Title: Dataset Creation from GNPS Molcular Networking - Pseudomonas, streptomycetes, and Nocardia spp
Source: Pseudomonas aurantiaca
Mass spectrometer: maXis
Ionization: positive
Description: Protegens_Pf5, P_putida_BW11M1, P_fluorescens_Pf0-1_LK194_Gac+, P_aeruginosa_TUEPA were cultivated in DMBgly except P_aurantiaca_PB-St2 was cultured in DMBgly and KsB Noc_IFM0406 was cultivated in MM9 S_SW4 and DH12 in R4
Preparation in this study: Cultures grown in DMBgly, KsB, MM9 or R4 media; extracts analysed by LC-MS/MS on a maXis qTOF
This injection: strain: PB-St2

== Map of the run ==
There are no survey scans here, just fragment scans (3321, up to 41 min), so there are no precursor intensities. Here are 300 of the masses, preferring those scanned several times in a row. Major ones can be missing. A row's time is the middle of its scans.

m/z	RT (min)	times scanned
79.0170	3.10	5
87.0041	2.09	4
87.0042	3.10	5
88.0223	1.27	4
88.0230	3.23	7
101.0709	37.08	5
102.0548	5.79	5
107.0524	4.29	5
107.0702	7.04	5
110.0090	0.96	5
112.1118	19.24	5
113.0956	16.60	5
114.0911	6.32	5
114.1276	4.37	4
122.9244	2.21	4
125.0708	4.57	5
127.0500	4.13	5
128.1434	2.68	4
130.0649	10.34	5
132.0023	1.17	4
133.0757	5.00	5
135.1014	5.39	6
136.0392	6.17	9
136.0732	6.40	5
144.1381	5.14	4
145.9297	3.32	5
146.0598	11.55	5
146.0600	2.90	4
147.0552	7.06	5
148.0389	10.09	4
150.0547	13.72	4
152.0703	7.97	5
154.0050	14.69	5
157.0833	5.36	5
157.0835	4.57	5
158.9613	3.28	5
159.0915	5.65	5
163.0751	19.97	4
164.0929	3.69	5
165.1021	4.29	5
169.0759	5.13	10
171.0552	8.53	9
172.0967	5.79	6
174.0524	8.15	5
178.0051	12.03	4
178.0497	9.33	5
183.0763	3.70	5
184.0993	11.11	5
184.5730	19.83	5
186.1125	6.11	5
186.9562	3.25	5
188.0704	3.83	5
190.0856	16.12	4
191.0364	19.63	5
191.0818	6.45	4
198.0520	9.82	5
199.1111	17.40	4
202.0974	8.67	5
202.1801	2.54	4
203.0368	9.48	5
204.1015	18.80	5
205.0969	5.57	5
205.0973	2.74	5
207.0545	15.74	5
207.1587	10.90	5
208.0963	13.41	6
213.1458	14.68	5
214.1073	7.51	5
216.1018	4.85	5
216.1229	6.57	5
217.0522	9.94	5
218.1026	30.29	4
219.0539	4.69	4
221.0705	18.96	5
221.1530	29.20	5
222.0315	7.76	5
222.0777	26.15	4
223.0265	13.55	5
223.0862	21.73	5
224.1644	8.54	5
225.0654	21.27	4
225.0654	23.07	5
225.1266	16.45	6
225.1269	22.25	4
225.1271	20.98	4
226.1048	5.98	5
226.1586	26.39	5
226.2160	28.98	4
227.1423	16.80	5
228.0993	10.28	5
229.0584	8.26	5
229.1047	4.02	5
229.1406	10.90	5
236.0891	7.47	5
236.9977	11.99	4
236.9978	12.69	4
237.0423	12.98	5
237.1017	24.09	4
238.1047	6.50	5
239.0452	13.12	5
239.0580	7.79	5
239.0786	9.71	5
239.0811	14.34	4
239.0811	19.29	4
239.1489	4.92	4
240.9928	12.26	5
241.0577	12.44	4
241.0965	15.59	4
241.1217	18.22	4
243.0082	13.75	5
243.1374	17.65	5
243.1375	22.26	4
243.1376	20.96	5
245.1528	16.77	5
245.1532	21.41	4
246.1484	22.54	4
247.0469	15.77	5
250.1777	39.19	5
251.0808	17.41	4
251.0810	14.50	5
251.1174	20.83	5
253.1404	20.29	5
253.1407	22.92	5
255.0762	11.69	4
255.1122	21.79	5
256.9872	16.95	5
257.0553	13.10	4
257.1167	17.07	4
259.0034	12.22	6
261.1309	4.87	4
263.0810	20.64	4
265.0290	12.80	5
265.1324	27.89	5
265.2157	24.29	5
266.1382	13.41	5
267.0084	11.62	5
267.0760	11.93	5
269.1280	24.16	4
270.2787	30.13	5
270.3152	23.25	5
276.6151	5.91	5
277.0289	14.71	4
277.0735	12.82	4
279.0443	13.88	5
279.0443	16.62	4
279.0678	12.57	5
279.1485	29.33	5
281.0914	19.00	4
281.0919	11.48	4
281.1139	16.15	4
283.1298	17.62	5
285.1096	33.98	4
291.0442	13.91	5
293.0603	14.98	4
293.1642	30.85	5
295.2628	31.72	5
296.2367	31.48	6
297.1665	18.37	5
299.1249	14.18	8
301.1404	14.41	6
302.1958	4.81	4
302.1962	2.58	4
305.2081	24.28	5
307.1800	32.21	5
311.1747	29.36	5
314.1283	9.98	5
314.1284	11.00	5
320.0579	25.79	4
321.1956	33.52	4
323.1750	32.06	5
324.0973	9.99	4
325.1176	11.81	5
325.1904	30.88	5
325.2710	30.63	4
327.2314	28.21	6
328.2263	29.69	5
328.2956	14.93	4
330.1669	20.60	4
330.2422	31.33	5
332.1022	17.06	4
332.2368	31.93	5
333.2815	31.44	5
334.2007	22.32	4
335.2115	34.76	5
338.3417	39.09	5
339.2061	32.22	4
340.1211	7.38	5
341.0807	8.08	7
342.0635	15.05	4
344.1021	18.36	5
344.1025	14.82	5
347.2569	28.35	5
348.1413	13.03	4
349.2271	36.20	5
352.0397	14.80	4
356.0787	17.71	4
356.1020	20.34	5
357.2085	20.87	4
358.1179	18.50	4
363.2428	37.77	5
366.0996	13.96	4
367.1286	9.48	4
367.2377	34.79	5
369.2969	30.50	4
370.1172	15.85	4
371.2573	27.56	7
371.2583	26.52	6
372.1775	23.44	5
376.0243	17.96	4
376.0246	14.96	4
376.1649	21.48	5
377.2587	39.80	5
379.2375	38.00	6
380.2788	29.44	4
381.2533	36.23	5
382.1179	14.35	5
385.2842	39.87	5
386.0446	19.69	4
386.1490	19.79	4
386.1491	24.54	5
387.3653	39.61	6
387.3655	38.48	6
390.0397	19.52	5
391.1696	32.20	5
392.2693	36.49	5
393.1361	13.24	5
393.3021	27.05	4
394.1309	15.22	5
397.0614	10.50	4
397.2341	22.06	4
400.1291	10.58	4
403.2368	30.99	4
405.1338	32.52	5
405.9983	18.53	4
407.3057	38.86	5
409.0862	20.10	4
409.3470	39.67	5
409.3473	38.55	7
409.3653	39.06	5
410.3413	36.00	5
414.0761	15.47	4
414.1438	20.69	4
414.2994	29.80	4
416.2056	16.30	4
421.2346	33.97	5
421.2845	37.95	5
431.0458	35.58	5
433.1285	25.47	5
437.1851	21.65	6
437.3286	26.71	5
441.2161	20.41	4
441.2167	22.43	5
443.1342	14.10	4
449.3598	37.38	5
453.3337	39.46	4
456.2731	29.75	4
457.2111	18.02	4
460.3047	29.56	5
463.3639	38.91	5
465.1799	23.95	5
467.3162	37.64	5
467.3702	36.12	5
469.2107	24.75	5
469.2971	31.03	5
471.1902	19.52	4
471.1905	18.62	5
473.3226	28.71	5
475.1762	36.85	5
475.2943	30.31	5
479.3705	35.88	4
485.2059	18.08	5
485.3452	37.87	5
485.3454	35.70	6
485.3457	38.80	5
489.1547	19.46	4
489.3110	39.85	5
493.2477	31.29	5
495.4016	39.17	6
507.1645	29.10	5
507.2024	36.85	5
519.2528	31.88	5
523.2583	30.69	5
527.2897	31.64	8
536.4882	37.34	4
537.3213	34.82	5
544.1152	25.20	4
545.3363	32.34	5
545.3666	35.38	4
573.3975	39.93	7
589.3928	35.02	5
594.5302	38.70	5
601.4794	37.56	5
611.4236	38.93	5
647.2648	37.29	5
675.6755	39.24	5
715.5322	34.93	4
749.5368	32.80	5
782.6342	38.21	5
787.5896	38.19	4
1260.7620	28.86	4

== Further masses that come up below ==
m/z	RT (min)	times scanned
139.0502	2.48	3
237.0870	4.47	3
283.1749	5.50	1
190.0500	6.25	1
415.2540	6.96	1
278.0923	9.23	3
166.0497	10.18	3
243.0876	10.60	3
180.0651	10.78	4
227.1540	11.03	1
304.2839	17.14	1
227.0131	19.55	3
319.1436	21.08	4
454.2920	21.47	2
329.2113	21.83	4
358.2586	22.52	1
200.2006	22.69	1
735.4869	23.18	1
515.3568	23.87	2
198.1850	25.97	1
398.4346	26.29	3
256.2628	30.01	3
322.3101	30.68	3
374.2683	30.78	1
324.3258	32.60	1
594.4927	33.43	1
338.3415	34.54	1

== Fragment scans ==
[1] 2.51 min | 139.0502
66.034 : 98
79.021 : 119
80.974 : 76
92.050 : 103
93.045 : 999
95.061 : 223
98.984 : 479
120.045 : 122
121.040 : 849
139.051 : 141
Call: [M+H]+ of C6H6N2O2, probably Urocanic acid, O=C(O)C=Cc1cnc[nH]1. Estimated probability 0.85.
Candidates for C6H6N2O2 [M+H]+, with the chance of each: Urocanic acid, O=C(O)C=Cc1cnc[nH]1 (0.85) | other (0.15)

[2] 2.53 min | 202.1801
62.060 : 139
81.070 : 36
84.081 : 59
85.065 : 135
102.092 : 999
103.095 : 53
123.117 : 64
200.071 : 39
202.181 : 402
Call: C11H23NO2, seen as [M+H]+. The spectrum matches 4-Hydroxy-1-(2-hydroxyethyl)-2,2,6,6-tetramethylpiperidine, CC1(C)CC(O)CC(C)(C)N1CCO (MSI level 2).

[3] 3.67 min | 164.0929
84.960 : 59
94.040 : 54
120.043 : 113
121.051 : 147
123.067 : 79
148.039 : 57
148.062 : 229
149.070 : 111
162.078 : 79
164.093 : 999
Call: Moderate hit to 6-dimethylaminopurine, CN(C)c1ncnc2nc[nH]c12; C7H9N5 as [M+H]+. The formula is firmer than the structure.

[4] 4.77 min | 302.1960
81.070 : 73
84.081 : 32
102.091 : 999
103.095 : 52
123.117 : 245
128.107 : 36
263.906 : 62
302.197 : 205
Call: Tentatively CC1(C)CC(OC(=O)CCC(=O)O)CC(C)(C)N1CCO or a related isomer (C15H27NO5, [M+H]+). Estimated probability 0.52.
Candidates for C15H27NO5 [M+H]+, with the chance of each: CC1(C)CC(OC(=O)CCC(=O)O)CC(C)(C)N1CCO (0.49) | CC1(C)CC(O)CC(C)(C)N1CCOC(=O)CCC(=O)O (0.05) | CCON1C(C)(C)CC(OC(=O)CCC(=O)O)CC1(C)C (0.04) | CC(O)N1C(C)(C)CC(OC(=O)CCC(=O)O)CC1(C)C (0.03) | other (0.39)

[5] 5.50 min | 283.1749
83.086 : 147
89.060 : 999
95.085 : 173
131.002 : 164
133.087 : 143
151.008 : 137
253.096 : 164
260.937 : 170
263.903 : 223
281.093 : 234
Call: [M+H]+ of C12H26O7; best candidate, uncertain: Hexaethylene glycol, OCCOCCOCCOCCOCCOCCO. Some main peaks are unassigned, so the spectrum may be mixed.

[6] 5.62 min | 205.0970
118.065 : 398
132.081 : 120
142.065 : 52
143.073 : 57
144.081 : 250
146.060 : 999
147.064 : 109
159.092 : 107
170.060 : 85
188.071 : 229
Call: Neutral formula C11H12N2O2 ([M+H]+); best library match Tryptophan, SMILES NC(Cc1c[nH]c2ccccc12)C(=O)O.

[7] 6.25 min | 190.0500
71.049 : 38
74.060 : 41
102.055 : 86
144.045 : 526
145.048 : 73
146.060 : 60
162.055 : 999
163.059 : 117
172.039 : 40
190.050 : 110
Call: [M+H]+ of C10H7NO3, probably Kynurenic acid, O=C(O)c1cc(=O)c2ccccc2[nH]1. Estimated probability 0.76.
Candidates for C10H7NO3 [M+H]+, with the chance of each: Kynurenic acid, O=C(O)c1cc(=O)c2ccccc2[nH]1 (0.76) | 8-hydroxy-2-quinolinecarboxylic acid, O=C(O)c1ccc2cccc(O)c2n1 (0.05) | other (0.19)

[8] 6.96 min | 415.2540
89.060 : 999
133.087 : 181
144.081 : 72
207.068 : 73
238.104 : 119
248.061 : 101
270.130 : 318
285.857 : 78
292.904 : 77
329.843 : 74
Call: [M+H]+ of C18H38O10; best candidate, uncertain: Nonaethylene glycol, OCCOCCOCCOCCOCCOCCOCCOCCOCCO. Estimated probability 0.60.
Candidates for C18H38O10 [M+H]+, with the chance of each: Nonaethylene glycol, OCCOCCOCCOCCOCCOCCOCCOCCOCCO (0.60) | other (0.40)

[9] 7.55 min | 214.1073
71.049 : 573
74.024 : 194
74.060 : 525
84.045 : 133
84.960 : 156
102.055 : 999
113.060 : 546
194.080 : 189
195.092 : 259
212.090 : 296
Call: Level 3: C10H15NO4 | [M+H]+ | 3-oxo-C6-homoserine lactone or isomer | C(C(=O)CCC)C(=O)NC1CCOC1=O

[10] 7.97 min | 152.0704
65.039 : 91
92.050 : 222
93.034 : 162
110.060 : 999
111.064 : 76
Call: Best structure, with high confidence: Acetaminophen, CC(=O)Nc1ccc(O)cc1 (C8H9NO2, [M+H]+). Estimated probability 0.91.
Candidates for C8H9NO2 [M+H]+, with the chance of each: Acetaminophen, CC(=O)Nc1ccc(O)cc1 (0.91) | other (0.09)

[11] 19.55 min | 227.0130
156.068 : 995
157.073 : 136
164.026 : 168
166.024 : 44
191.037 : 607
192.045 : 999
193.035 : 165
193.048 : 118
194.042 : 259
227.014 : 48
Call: [M+H]+ of C10H8Cl2N2, probably aminopyrrolnitrin, Nc1c(Cl)cccc1-c1c[nH]cc1Cl. Estimated probability 0.70.
Candidates for C10H8Cl2N2 [M+H]+, with the chance of each: aminopyrrolnitrin, Nc1c(Cl)cccc1-c1c[nH]cc1Cl (0.70) | other (0.30)

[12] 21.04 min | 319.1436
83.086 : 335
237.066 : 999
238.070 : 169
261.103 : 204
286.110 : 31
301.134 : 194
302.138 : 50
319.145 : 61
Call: Tentatively O=C1c2ccccc2-c2onc3ccc(NCC4CCCC4)c1c23 or a related isomer (C20H18N2O2, [M+H]+). Estimated probability 0.50.

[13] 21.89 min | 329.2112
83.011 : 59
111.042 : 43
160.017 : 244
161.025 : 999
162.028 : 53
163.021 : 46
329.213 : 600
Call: Tentatively 2-(2-dodecylsulfinylethoxy)ethanol, CCCCCCCCCCCCS(=O)CCOCCO or a related isomer (C16H34O3S, [M+Na]+). Estimated probability 0.63.

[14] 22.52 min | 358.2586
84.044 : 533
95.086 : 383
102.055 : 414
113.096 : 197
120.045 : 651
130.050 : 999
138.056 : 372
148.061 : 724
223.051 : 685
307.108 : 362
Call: Tentatively 2-(tetradecanoylamino)pentanedioic acid, CCCCCCCCCCCCCC(=O)NC(CCC(=O)O)C(=O)O or a related isomer (C19H35NO5, [M+H]+). Estimated probability 0.58. Likely class: Carboxylic acids and derivatives.
Candidates for C19H35NO5 [M+H]+, with the chance of each: 2-(tetradecanoylamino)pentanedioic acid, CCCCCCCCCCCCCC(=O)NC(CCC(=O)O)C(=O)O (0.43) | other (0.57)

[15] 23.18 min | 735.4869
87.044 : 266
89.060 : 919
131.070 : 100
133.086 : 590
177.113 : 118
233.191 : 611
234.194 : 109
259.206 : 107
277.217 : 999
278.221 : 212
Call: Tentatively CCCCCCCCc1ccc(OCCOCCOCCOCCOCCOCCOCCOCCOCCOCCOCCOCCO)cc1 or a related isomer (C38H70O13, [M+H]+). Estimated probability 0.51.

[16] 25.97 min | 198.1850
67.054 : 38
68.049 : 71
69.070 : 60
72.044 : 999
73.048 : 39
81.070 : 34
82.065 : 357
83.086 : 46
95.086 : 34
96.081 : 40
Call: Tentatively (NE)-N-[(Z)-dodec-2-enylidene]hydroxylamine, CCCCCCCCCC=CC=NO or a related isomer (C12H23NO, [M+H]+). Estimated probability 0.58.

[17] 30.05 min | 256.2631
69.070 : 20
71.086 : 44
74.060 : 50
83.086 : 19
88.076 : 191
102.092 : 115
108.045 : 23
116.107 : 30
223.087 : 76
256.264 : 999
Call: Neutral formula C16H33NO ([M+H]+); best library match Palmitamide, SMILES CCCCCCCCCCCCCCCC(N)=O. Branching and double-bond position are not determined by this spectrum.

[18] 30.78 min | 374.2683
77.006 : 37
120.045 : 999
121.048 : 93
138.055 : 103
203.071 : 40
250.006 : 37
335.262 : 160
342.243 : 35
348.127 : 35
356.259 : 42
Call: A weak lead: FA 16:1 amide of 2-aminobenzoic acid, C23H35NO3, [M+H]+. Estimated probability 0.69.

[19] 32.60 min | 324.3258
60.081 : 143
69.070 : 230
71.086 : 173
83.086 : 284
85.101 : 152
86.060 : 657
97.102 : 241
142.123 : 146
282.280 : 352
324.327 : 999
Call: A weak lead: FA 16:1 amide of isoamylamine, C21H41NO, [M+H]+. Estimated probability 0.71.

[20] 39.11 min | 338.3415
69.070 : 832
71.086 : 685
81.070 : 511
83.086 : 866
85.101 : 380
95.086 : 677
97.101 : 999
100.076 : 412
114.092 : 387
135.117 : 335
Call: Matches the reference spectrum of FA 22:1 amide: C22H43NO, ion [M+H]+.

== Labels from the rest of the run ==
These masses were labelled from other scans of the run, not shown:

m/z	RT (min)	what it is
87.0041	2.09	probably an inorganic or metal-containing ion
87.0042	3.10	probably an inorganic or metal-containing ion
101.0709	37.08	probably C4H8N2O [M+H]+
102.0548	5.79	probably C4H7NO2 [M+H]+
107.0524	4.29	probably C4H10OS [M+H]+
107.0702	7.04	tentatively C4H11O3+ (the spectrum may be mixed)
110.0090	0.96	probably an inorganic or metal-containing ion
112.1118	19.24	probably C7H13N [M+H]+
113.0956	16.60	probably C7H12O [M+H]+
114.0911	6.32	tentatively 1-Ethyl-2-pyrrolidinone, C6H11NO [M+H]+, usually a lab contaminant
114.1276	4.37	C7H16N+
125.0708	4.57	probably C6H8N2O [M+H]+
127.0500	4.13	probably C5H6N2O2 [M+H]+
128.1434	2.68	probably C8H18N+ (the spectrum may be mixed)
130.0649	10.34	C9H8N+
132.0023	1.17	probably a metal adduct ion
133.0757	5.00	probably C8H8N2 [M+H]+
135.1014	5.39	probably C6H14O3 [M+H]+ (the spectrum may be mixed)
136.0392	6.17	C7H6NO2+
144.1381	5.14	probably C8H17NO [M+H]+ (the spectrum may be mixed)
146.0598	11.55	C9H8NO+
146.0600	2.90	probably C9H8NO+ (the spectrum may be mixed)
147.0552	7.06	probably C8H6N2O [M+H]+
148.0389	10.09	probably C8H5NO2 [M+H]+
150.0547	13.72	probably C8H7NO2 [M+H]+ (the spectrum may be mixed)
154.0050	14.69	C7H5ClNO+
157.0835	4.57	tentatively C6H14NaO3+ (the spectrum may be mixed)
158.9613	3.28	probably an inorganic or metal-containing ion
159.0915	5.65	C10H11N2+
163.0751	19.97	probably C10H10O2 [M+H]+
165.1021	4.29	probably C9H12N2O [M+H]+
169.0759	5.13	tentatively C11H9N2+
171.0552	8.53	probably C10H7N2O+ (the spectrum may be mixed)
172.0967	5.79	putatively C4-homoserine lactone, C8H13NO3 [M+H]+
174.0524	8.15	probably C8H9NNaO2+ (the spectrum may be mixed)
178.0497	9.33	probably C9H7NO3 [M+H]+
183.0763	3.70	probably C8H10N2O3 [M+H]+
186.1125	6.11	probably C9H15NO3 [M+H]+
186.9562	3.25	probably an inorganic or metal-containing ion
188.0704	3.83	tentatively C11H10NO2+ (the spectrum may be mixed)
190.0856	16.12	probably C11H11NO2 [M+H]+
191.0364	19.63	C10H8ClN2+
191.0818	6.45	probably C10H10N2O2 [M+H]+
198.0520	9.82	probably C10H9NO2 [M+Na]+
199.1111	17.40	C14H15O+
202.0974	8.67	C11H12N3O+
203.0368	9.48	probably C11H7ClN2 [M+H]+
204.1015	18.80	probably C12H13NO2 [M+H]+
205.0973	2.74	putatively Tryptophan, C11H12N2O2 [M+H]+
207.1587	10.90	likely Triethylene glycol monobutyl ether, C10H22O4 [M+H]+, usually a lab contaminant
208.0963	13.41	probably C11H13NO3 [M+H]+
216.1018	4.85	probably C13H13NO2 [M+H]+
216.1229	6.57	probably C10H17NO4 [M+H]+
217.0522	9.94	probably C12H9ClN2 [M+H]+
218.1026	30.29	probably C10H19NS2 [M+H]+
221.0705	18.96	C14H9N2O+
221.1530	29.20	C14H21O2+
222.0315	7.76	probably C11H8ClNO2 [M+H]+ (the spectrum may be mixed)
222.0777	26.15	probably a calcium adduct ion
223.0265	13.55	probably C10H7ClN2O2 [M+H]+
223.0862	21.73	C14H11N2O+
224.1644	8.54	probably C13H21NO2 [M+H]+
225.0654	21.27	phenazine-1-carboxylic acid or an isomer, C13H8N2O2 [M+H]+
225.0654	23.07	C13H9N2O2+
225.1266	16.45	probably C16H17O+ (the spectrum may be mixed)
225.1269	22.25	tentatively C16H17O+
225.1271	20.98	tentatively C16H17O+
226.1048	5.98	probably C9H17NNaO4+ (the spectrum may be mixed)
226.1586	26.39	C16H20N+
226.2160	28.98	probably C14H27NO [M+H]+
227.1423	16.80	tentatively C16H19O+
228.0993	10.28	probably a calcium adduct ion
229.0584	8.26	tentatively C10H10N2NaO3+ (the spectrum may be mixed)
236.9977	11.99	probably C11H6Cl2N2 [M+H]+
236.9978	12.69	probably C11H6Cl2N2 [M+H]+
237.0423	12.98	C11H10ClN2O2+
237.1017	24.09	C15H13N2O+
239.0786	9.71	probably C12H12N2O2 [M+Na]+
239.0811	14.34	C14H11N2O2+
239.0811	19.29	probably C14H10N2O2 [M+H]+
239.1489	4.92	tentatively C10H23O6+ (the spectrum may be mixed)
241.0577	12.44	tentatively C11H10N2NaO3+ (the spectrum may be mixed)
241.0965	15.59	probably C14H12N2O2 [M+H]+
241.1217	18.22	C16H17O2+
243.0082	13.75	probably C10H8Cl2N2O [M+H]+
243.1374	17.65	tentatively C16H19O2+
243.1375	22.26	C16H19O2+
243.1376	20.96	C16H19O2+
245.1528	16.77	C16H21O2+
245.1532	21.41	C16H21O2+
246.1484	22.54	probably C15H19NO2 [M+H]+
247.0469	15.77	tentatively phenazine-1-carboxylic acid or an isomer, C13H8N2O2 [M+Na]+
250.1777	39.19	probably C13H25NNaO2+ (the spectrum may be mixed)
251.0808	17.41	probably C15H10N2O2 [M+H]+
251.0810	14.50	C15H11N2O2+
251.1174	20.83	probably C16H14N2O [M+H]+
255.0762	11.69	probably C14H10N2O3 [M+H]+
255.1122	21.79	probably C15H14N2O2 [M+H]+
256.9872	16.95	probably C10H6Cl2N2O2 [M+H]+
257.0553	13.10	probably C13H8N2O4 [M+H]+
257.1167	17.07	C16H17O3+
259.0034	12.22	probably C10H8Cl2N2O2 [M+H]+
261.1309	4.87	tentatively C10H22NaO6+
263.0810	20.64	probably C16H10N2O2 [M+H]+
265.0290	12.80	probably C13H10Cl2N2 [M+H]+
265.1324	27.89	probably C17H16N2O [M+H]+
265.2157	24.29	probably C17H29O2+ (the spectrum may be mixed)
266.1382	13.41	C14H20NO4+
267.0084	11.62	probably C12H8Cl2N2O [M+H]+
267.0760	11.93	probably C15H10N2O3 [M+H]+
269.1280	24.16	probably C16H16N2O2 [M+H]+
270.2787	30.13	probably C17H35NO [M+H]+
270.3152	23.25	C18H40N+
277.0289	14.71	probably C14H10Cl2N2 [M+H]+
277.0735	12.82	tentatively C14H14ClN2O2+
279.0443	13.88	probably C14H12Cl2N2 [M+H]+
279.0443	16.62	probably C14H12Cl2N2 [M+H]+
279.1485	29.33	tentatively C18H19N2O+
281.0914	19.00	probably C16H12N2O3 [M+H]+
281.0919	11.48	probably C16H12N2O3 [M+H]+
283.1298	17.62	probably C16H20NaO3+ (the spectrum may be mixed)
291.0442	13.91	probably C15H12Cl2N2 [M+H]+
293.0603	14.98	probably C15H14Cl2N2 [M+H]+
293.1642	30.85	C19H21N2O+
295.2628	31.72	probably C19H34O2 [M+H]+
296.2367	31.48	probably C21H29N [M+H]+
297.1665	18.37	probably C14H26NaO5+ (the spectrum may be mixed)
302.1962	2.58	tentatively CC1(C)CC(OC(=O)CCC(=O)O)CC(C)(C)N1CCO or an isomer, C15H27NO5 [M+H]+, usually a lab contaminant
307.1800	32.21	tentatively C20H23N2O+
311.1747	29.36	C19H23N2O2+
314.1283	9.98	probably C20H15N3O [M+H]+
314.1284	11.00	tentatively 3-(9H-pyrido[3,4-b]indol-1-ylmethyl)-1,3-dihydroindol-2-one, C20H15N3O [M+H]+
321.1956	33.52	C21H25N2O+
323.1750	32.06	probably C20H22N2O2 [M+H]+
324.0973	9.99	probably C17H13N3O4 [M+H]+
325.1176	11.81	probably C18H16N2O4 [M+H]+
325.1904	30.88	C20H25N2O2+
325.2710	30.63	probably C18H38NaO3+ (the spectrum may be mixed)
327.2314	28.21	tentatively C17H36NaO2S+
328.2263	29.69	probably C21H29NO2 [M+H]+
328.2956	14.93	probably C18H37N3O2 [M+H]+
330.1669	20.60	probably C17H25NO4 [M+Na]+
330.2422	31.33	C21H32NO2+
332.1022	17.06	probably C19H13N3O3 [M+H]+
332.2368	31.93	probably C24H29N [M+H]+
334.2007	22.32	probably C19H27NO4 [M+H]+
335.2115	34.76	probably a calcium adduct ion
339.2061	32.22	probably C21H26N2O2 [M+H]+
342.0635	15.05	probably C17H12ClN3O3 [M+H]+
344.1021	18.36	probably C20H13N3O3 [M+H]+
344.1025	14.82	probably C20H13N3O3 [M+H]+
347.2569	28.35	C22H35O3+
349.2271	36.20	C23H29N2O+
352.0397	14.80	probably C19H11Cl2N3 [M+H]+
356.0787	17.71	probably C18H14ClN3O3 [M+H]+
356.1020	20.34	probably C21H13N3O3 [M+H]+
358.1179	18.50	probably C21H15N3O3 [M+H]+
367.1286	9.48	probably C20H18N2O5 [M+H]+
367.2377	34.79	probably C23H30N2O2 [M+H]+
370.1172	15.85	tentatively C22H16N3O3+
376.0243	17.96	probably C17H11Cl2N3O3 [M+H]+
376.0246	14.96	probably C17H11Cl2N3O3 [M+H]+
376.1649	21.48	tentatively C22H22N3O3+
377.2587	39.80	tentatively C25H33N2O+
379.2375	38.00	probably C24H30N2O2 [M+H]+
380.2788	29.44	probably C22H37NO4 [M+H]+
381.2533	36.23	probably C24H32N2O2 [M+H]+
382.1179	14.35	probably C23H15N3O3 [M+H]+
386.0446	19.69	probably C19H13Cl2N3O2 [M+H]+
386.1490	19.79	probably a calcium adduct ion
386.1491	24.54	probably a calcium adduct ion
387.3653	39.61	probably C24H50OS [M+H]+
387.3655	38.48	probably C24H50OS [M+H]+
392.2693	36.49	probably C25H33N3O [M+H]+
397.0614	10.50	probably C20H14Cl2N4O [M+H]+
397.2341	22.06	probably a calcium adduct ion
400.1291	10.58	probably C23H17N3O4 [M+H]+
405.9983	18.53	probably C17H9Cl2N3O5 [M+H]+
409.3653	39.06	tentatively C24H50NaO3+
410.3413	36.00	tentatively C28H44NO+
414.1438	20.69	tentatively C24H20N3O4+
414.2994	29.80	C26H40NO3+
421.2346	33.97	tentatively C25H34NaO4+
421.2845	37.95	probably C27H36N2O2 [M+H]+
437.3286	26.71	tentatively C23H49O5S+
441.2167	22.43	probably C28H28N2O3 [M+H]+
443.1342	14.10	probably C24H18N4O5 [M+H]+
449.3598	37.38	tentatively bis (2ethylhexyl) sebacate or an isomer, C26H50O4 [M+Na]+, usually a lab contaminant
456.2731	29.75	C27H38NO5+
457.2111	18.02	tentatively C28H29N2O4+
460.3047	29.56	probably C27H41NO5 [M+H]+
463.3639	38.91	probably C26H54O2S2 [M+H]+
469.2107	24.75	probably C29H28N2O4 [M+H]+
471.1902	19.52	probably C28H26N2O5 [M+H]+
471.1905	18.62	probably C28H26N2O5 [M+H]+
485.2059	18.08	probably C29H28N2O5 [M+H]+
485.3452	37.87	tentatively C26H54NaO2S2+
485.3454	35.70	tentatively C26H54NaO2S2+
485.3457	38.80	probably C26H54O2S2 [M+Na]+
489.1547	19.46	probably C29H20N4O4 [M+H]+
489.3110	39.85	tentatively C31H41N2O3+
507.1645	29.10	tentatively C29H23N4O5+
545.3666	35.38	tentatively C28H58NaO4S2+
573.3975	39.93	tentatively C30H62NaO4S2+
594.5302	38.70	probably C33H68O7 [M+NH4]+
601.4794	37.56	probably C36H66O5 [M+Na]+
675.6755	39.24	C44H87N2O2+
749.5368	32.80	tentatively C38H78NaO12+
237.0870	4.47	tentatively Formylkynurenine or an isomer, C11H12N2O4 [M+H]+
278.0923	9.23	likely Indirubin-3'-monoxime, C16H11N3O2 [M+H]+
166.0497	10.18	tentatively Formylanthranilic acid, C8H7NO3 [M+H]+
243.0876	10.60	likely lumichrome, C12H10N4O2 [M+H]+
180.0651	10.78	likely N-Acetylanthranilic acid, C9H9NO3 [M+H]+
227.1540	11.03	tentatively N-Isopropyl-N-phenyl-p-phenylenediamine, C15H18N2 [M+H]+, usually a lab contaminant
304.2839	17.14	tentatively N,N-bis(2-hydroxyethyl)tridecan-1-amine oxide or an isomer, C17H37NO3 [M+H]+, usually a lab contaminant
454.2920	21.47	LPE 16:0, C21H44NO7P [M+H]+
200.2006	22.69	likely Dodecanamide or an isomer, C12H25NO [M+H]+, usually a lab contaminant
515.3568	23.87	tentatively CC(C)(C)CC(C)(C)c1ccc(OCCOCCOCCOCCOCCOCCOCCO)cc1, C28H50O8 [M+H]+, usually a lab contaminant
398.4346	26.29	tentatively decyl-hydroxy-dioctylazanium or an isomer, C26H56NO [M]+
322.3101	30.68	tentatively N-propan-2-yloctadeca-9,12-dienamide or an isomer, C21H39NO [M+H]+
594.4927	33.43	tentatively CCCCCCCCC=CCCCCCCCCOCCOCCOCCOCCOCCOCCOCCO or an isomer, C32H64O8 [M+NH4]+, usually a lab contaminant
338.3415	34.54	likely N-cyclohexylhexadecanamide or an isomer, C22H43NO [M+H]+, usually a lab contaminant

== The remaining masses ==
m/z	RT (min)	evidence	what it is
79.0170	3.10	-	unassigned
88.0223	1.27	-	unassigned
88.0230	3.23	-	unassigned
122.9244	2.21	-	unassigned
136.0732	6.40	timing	probably [M+Na]+ of the molecule that gives 114.0911 (tentatively 1-Ethyl-2-pyrrolidinone), usually a lab contaminant
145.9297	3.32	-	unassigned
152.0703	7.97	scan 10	Acetaminophen, C8H9NO2 [M+H]+
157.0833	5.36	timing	probably [M+Na]+ of the molecule that gives 135.1014 (C6H14O3)
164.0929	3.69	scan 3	tentatively 6-dimethylaminopurine or an isomer, C7H9N5 [M+H]+
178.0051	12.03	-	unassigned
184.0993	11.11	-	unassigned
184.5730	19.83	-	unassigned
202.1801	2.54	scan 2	putatively 4-Hydroxy-1-(2-hydroxyethyl)-2,2,6,6-tetramethylpiperidine, C11H23NO2 [M+H]+, usually a lab contaminant
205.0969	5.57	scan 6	putatively Tryptophan, C11H12N2O2 [M+H]+
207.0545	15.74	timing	probably [M+H-H2O]+ of the molecule that gives 247.0469 (tentatively phenazine-1-carboxylic acid or an isomer)
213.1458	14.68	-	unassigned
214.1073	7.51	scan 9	tentatively 3-oxo-C6-homoserine lactone or an isomer, C10H15NO4 [M+H]+
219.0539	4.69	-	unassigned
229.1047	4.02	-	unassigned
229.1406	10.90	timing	probably [M+Na]+ of the molecule that gives 207.1587 (likely Triethylene glycol monobutyl ether), usually a lab contaminant
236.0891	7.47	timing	probably [M+Na]+ of the molecule that gives 214.1073 (tentatively 3-oxo-C6-homoserine lactone or an isomer)
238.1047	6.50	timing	probably [M+Na]+ of the molecule that gives 216.1229 (C10H17NO4)
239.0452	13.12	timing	probably [M+H-H2O]+ of the molecule that gives 257.0553 (C13H8N2O4)
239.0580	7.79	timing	probably [M+NH4]+ of the molecule that gives 222.0315 (C11H8ClNO2)
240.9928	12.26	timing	probably [M+H-H2O]+ of the molecule that gives 259.0034 (C10H8Cl2N2O2)
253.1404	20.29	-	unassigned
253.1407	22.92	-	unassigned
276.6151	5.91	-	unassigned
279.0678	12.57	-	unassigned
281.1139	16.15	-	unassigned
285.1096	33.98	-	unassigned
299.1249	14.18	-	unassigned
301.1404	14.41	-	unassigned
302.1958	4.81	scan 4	tentatively CC1(C)CC(OC(=O)CCC(=O)O)CC(C)(C)N1CCO or an isomer, C15H27NO5 [M+H]+, usually a lab contaminant
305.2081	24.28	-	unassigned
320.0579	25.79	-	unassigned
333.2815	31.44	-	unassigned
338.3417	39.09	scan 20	putatively FA 22:1 amide, C22H43NO [M+H]+, usually a lab contaminant
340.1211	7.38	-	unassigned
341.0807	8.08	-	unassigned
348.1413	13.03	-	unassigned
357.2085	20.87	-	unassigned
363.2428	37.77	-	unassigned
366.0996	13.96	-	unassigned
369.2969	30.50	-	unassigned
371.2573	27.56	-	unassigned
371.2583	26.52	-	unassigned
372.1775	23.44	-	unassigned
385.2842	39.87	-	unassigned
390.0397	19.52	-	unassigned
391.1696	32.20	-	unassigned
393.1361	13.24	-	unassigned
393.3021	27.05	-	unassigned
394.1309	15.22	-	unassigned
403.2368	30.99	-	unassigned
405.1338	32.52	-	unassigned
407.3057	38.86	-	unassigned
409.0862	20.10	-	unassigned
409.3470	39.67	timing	probably [M+Na]+ of the molecule that gives 387.3653 (C24H50OS)
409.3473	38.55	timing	probably [M+Na]+ of the molecule that gives 387.3655 (C24H50OS)
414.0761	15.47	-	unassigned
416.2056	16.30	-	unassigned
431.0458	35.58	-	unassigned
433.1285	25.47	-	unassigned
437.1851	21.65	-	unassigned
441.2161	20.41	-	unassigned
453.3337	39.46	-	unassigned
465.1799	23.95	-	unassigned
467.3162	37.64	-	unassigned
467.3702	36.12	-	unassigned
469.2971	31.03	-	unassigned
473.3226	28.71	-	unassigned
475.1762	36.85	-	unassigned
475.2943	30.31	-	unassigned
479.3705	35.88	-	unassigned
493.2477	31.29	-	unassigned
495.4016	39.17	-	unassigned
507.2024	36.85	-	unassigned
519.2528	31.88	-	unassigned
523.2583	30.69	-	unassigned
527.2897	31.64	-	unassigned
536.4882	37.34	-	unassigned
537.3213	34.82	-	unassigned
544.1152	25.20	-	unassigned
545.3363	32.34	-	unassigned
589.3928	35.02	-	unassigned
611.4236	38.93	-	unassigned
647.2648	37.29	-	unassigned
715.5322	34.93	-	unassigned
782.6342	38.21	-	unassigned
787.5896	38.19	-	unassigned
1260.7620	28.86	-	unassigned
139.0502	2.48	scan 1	likely Urocanic acid, C6H6N2O2 [M+H]+
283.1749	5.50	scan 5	tentatively Hexaethylene glycol, C12H26O7 [M+H]+ (the spectrum may be mixed), usually a lab contaminant
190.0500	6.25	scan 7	likely Kynurenic acid, C10H7NO3 [M+H]+
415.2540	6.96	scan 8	tentatively Nonaethylene glycol, C18H38O10 [M+H]+, usually a lab contaminant
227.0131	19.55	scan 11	likely aminopyrrolnitrin, C10H8Cl2N2 [M+H]+
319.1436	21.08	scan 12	tentatively O=C1c2ccccc2-c2onc3ccc(NCC4CCCC4)c1c23 or an isomer, C20H18N2O2 [M+H]+
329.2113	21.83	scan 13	tentatively 2-(2-dodecylsulfinylethoxy)ethanol or an isomer, C16H34O3S [M+Na]+
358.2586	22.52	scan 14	tentatively 2-(tetradecanoylamino)pentanedioic acid or an isomer, C19H35NO5 [M+H]+
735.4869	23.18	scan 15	tentatively CCCCCCCCc1ccc(OCCOCCOCCOCCOCCOCCOCCOCCOCCOCCOCCOCCO)cc1 or an isomer, C38H70O13 [M+H]+, usually a lab contaminant
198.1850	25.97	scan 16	tentatively (NE)-N-[(Z)-dodec-2-enylidene]hydroxylamine or an isomer, C12H23NO [M+H]+
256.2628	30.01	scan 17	putatively Palmitamide or an isomer, C16H33NO [M+H]+, usually a lab contaminant
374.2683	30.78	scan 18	tentatively FA 16:1 amide of 2-aminobenzoic acid, C23H35NO3 [M+H]+
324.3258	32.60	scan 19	tentatively FA 16:1 amide of isoamylamine, C21H41NO [M+H]+

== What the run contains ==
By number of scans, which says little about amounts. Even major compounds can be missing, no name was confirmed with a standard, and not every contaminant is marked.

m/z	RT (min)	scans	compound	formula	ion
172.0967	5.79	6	putatively C4-homoserine lactone	C8H13NO3	[M+H]+
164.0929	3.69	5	tentatively 6-dimethylaminopurine or an isomer	C7H9N5	[M+H]+
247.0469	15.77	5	tentatively phenazine-1-carboxylic acid or an isomer	C13H8N2O2	[M+Na]+
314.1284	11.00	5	tentatively 3-(9H-pyrido[3,4-b]indol-1-ylmethyl)-1,3-dihydroindol-2-one	C20H15N3O	[M+H]+
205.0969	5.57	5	putatively Tryptophan	C11H12N2O2	[M+H]+
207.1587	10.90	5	likely Triethylene glycol monobutyl ether, usually a lab contaminant	C10H22O4	[M+H]+
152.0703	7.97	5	Acetaminophen	C8H9NO2	[M+H]+
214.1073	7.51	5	tentatively 3-oxo-C6-homoserine lactone or an isomer	C10H15NO4	[M+H]+
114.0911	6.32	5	tentatively 1-Ethyl-2-pyrrolidinone, usually a lab contaminant	C6H11NO	[M+H]+
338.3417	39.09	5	putatively FA 22:1 amide, usually a lab contaminant	C22H43NO	[M+H]+
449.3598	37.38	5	tentatively bis (2ethylhexyl) sebacate or an isomer, usually a lab contaminant	C26H50O4	[M+Na]+
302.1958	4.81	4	tentatively CC1(C)CC(OC(=O)CCC(=O)O)CC(C)(C)N1CCO or an isomer, usually a lab contaminant	C15H27NO5	[M+H]+
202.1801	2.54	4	putatively 4-Hydroxy-1-(2-hydroxyethyl)-2,2,6,6-tetramethylpiperidine, usually a lab contaminant	C11H23NO2	[M+H]+
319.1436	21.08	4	tentatively O=C1c2ccccc2-c2onc3ccc(NCC4CCCC4)c1c23 or an isomer	C20H18N2O2	[M+H]+
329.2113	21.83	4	tentatively 2-(2-dodecylsulfinylethoxy)ethanol or an isomer	C16H34O3S	[M+Na]+
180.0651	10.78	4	likely N-Acetylanthranilic acid	C9H9NO3	[M+H]+
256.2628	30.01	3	putatively Palmitamide or an isomer, usually a lab contaminant	C16H33NO	[M+H]+
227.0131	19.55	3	likely aminopyrrolnitrin	C10H8Cl2N2	[M+H]+
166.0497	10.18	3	tentatively Formylanthranilic acid	C8H7NO3	[M+H]+
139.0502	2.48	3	likely Urocanic acid	C6H6N2O2	[M+H]+
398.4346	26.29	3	tentatively decyl-hydroxy-dioctylazanium or an isomer	C26H56NO	[M]+
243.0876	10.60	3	likely lumichrome	C12H10N4O2	[M+H]+
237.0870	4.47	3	tentatively Formylkynurenine or an isomer	C11H12N2O4	[M+H]+
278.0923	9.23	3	likely Indirubin-3'-monoxime	C16H11N3O2	[M+H]+
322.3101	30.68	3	tentatively N-propan-2-yloctadeca-9,12-dienamide or an isomer	C21H39NO	[M+H]+
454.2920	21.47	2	LPE 16:0	C21H44NO7P	[M+H]+
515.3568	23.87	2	tentatively CC(C)(C)CC(C)(C)c1ccc(OCCOCCOCCOCCOCCOCCOCCO)cc1, usually a lab contaminant	C28H50O8	[M+H]+
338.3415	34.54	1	likely N-cyclohexylhexadecanamide or an isomer, usually a lab contaminant	C22H43NO	[M+H]+
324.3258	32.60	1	tentatively FA 16:1 amide of isoamylamine	C21H41NO	[M+H]+
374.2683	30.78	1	tentatively FA 16:1 amide of 2-aminobenzoic acid	C23H35NO3	[M+H]+
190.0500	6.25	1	likely Kynurenic acid	C10H7NO3	[M+H]+
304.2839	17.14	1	tentatively N,N-bis(2-hydroxyethyl)tridecan-1-amine oxide or an isomer, usually a lab contaminant	C17H37NO3	[M+H]+
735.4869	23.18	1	tentatively CCCCCCCCc1ccc(OCCOCCOCCOCCOCCOCCOCCOCCOCCOCCOCCOCCO)cc1 or an isomer, usually a lab contaminant	C38H70O13	[M+H]+
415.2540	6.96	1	tentatively Nonaethylene glycol, usually a lab contaminant	C18H38O10	[M+H]+
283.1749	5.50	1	tentatively Hexaethylene glycol (the spectrum may be mixed), usually a lab contaminant	C12H26O7	[M+H]+
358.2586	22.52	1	tentatively 2-(tetradecanoylamino)pentanedioic acid or an isomer	C19H35NO5	[M+H]+
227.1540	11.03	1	tentatively N-Isopropyl-N-phenyl-p-phenylenediamine, usually a lab contaminant	C15H18N2	[M+H]+
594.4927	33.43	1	tentatively CCCCCCCCC=CCCCCCCCCOCCOCCOCCOCCOCCOCCOCCO or an isomer, usually a lab contaminant	C32H64O8	[M+NH4]+
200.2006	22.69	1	likely Dodecanamide or an isomer, usually a lab contaminant	C12H25NO	[M+H]+
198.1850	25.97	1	tentatively (NE)-N-[(Z)-dodec-2-enylidene]hydroxylamine or an isomer	C12H23NO	[M+H]+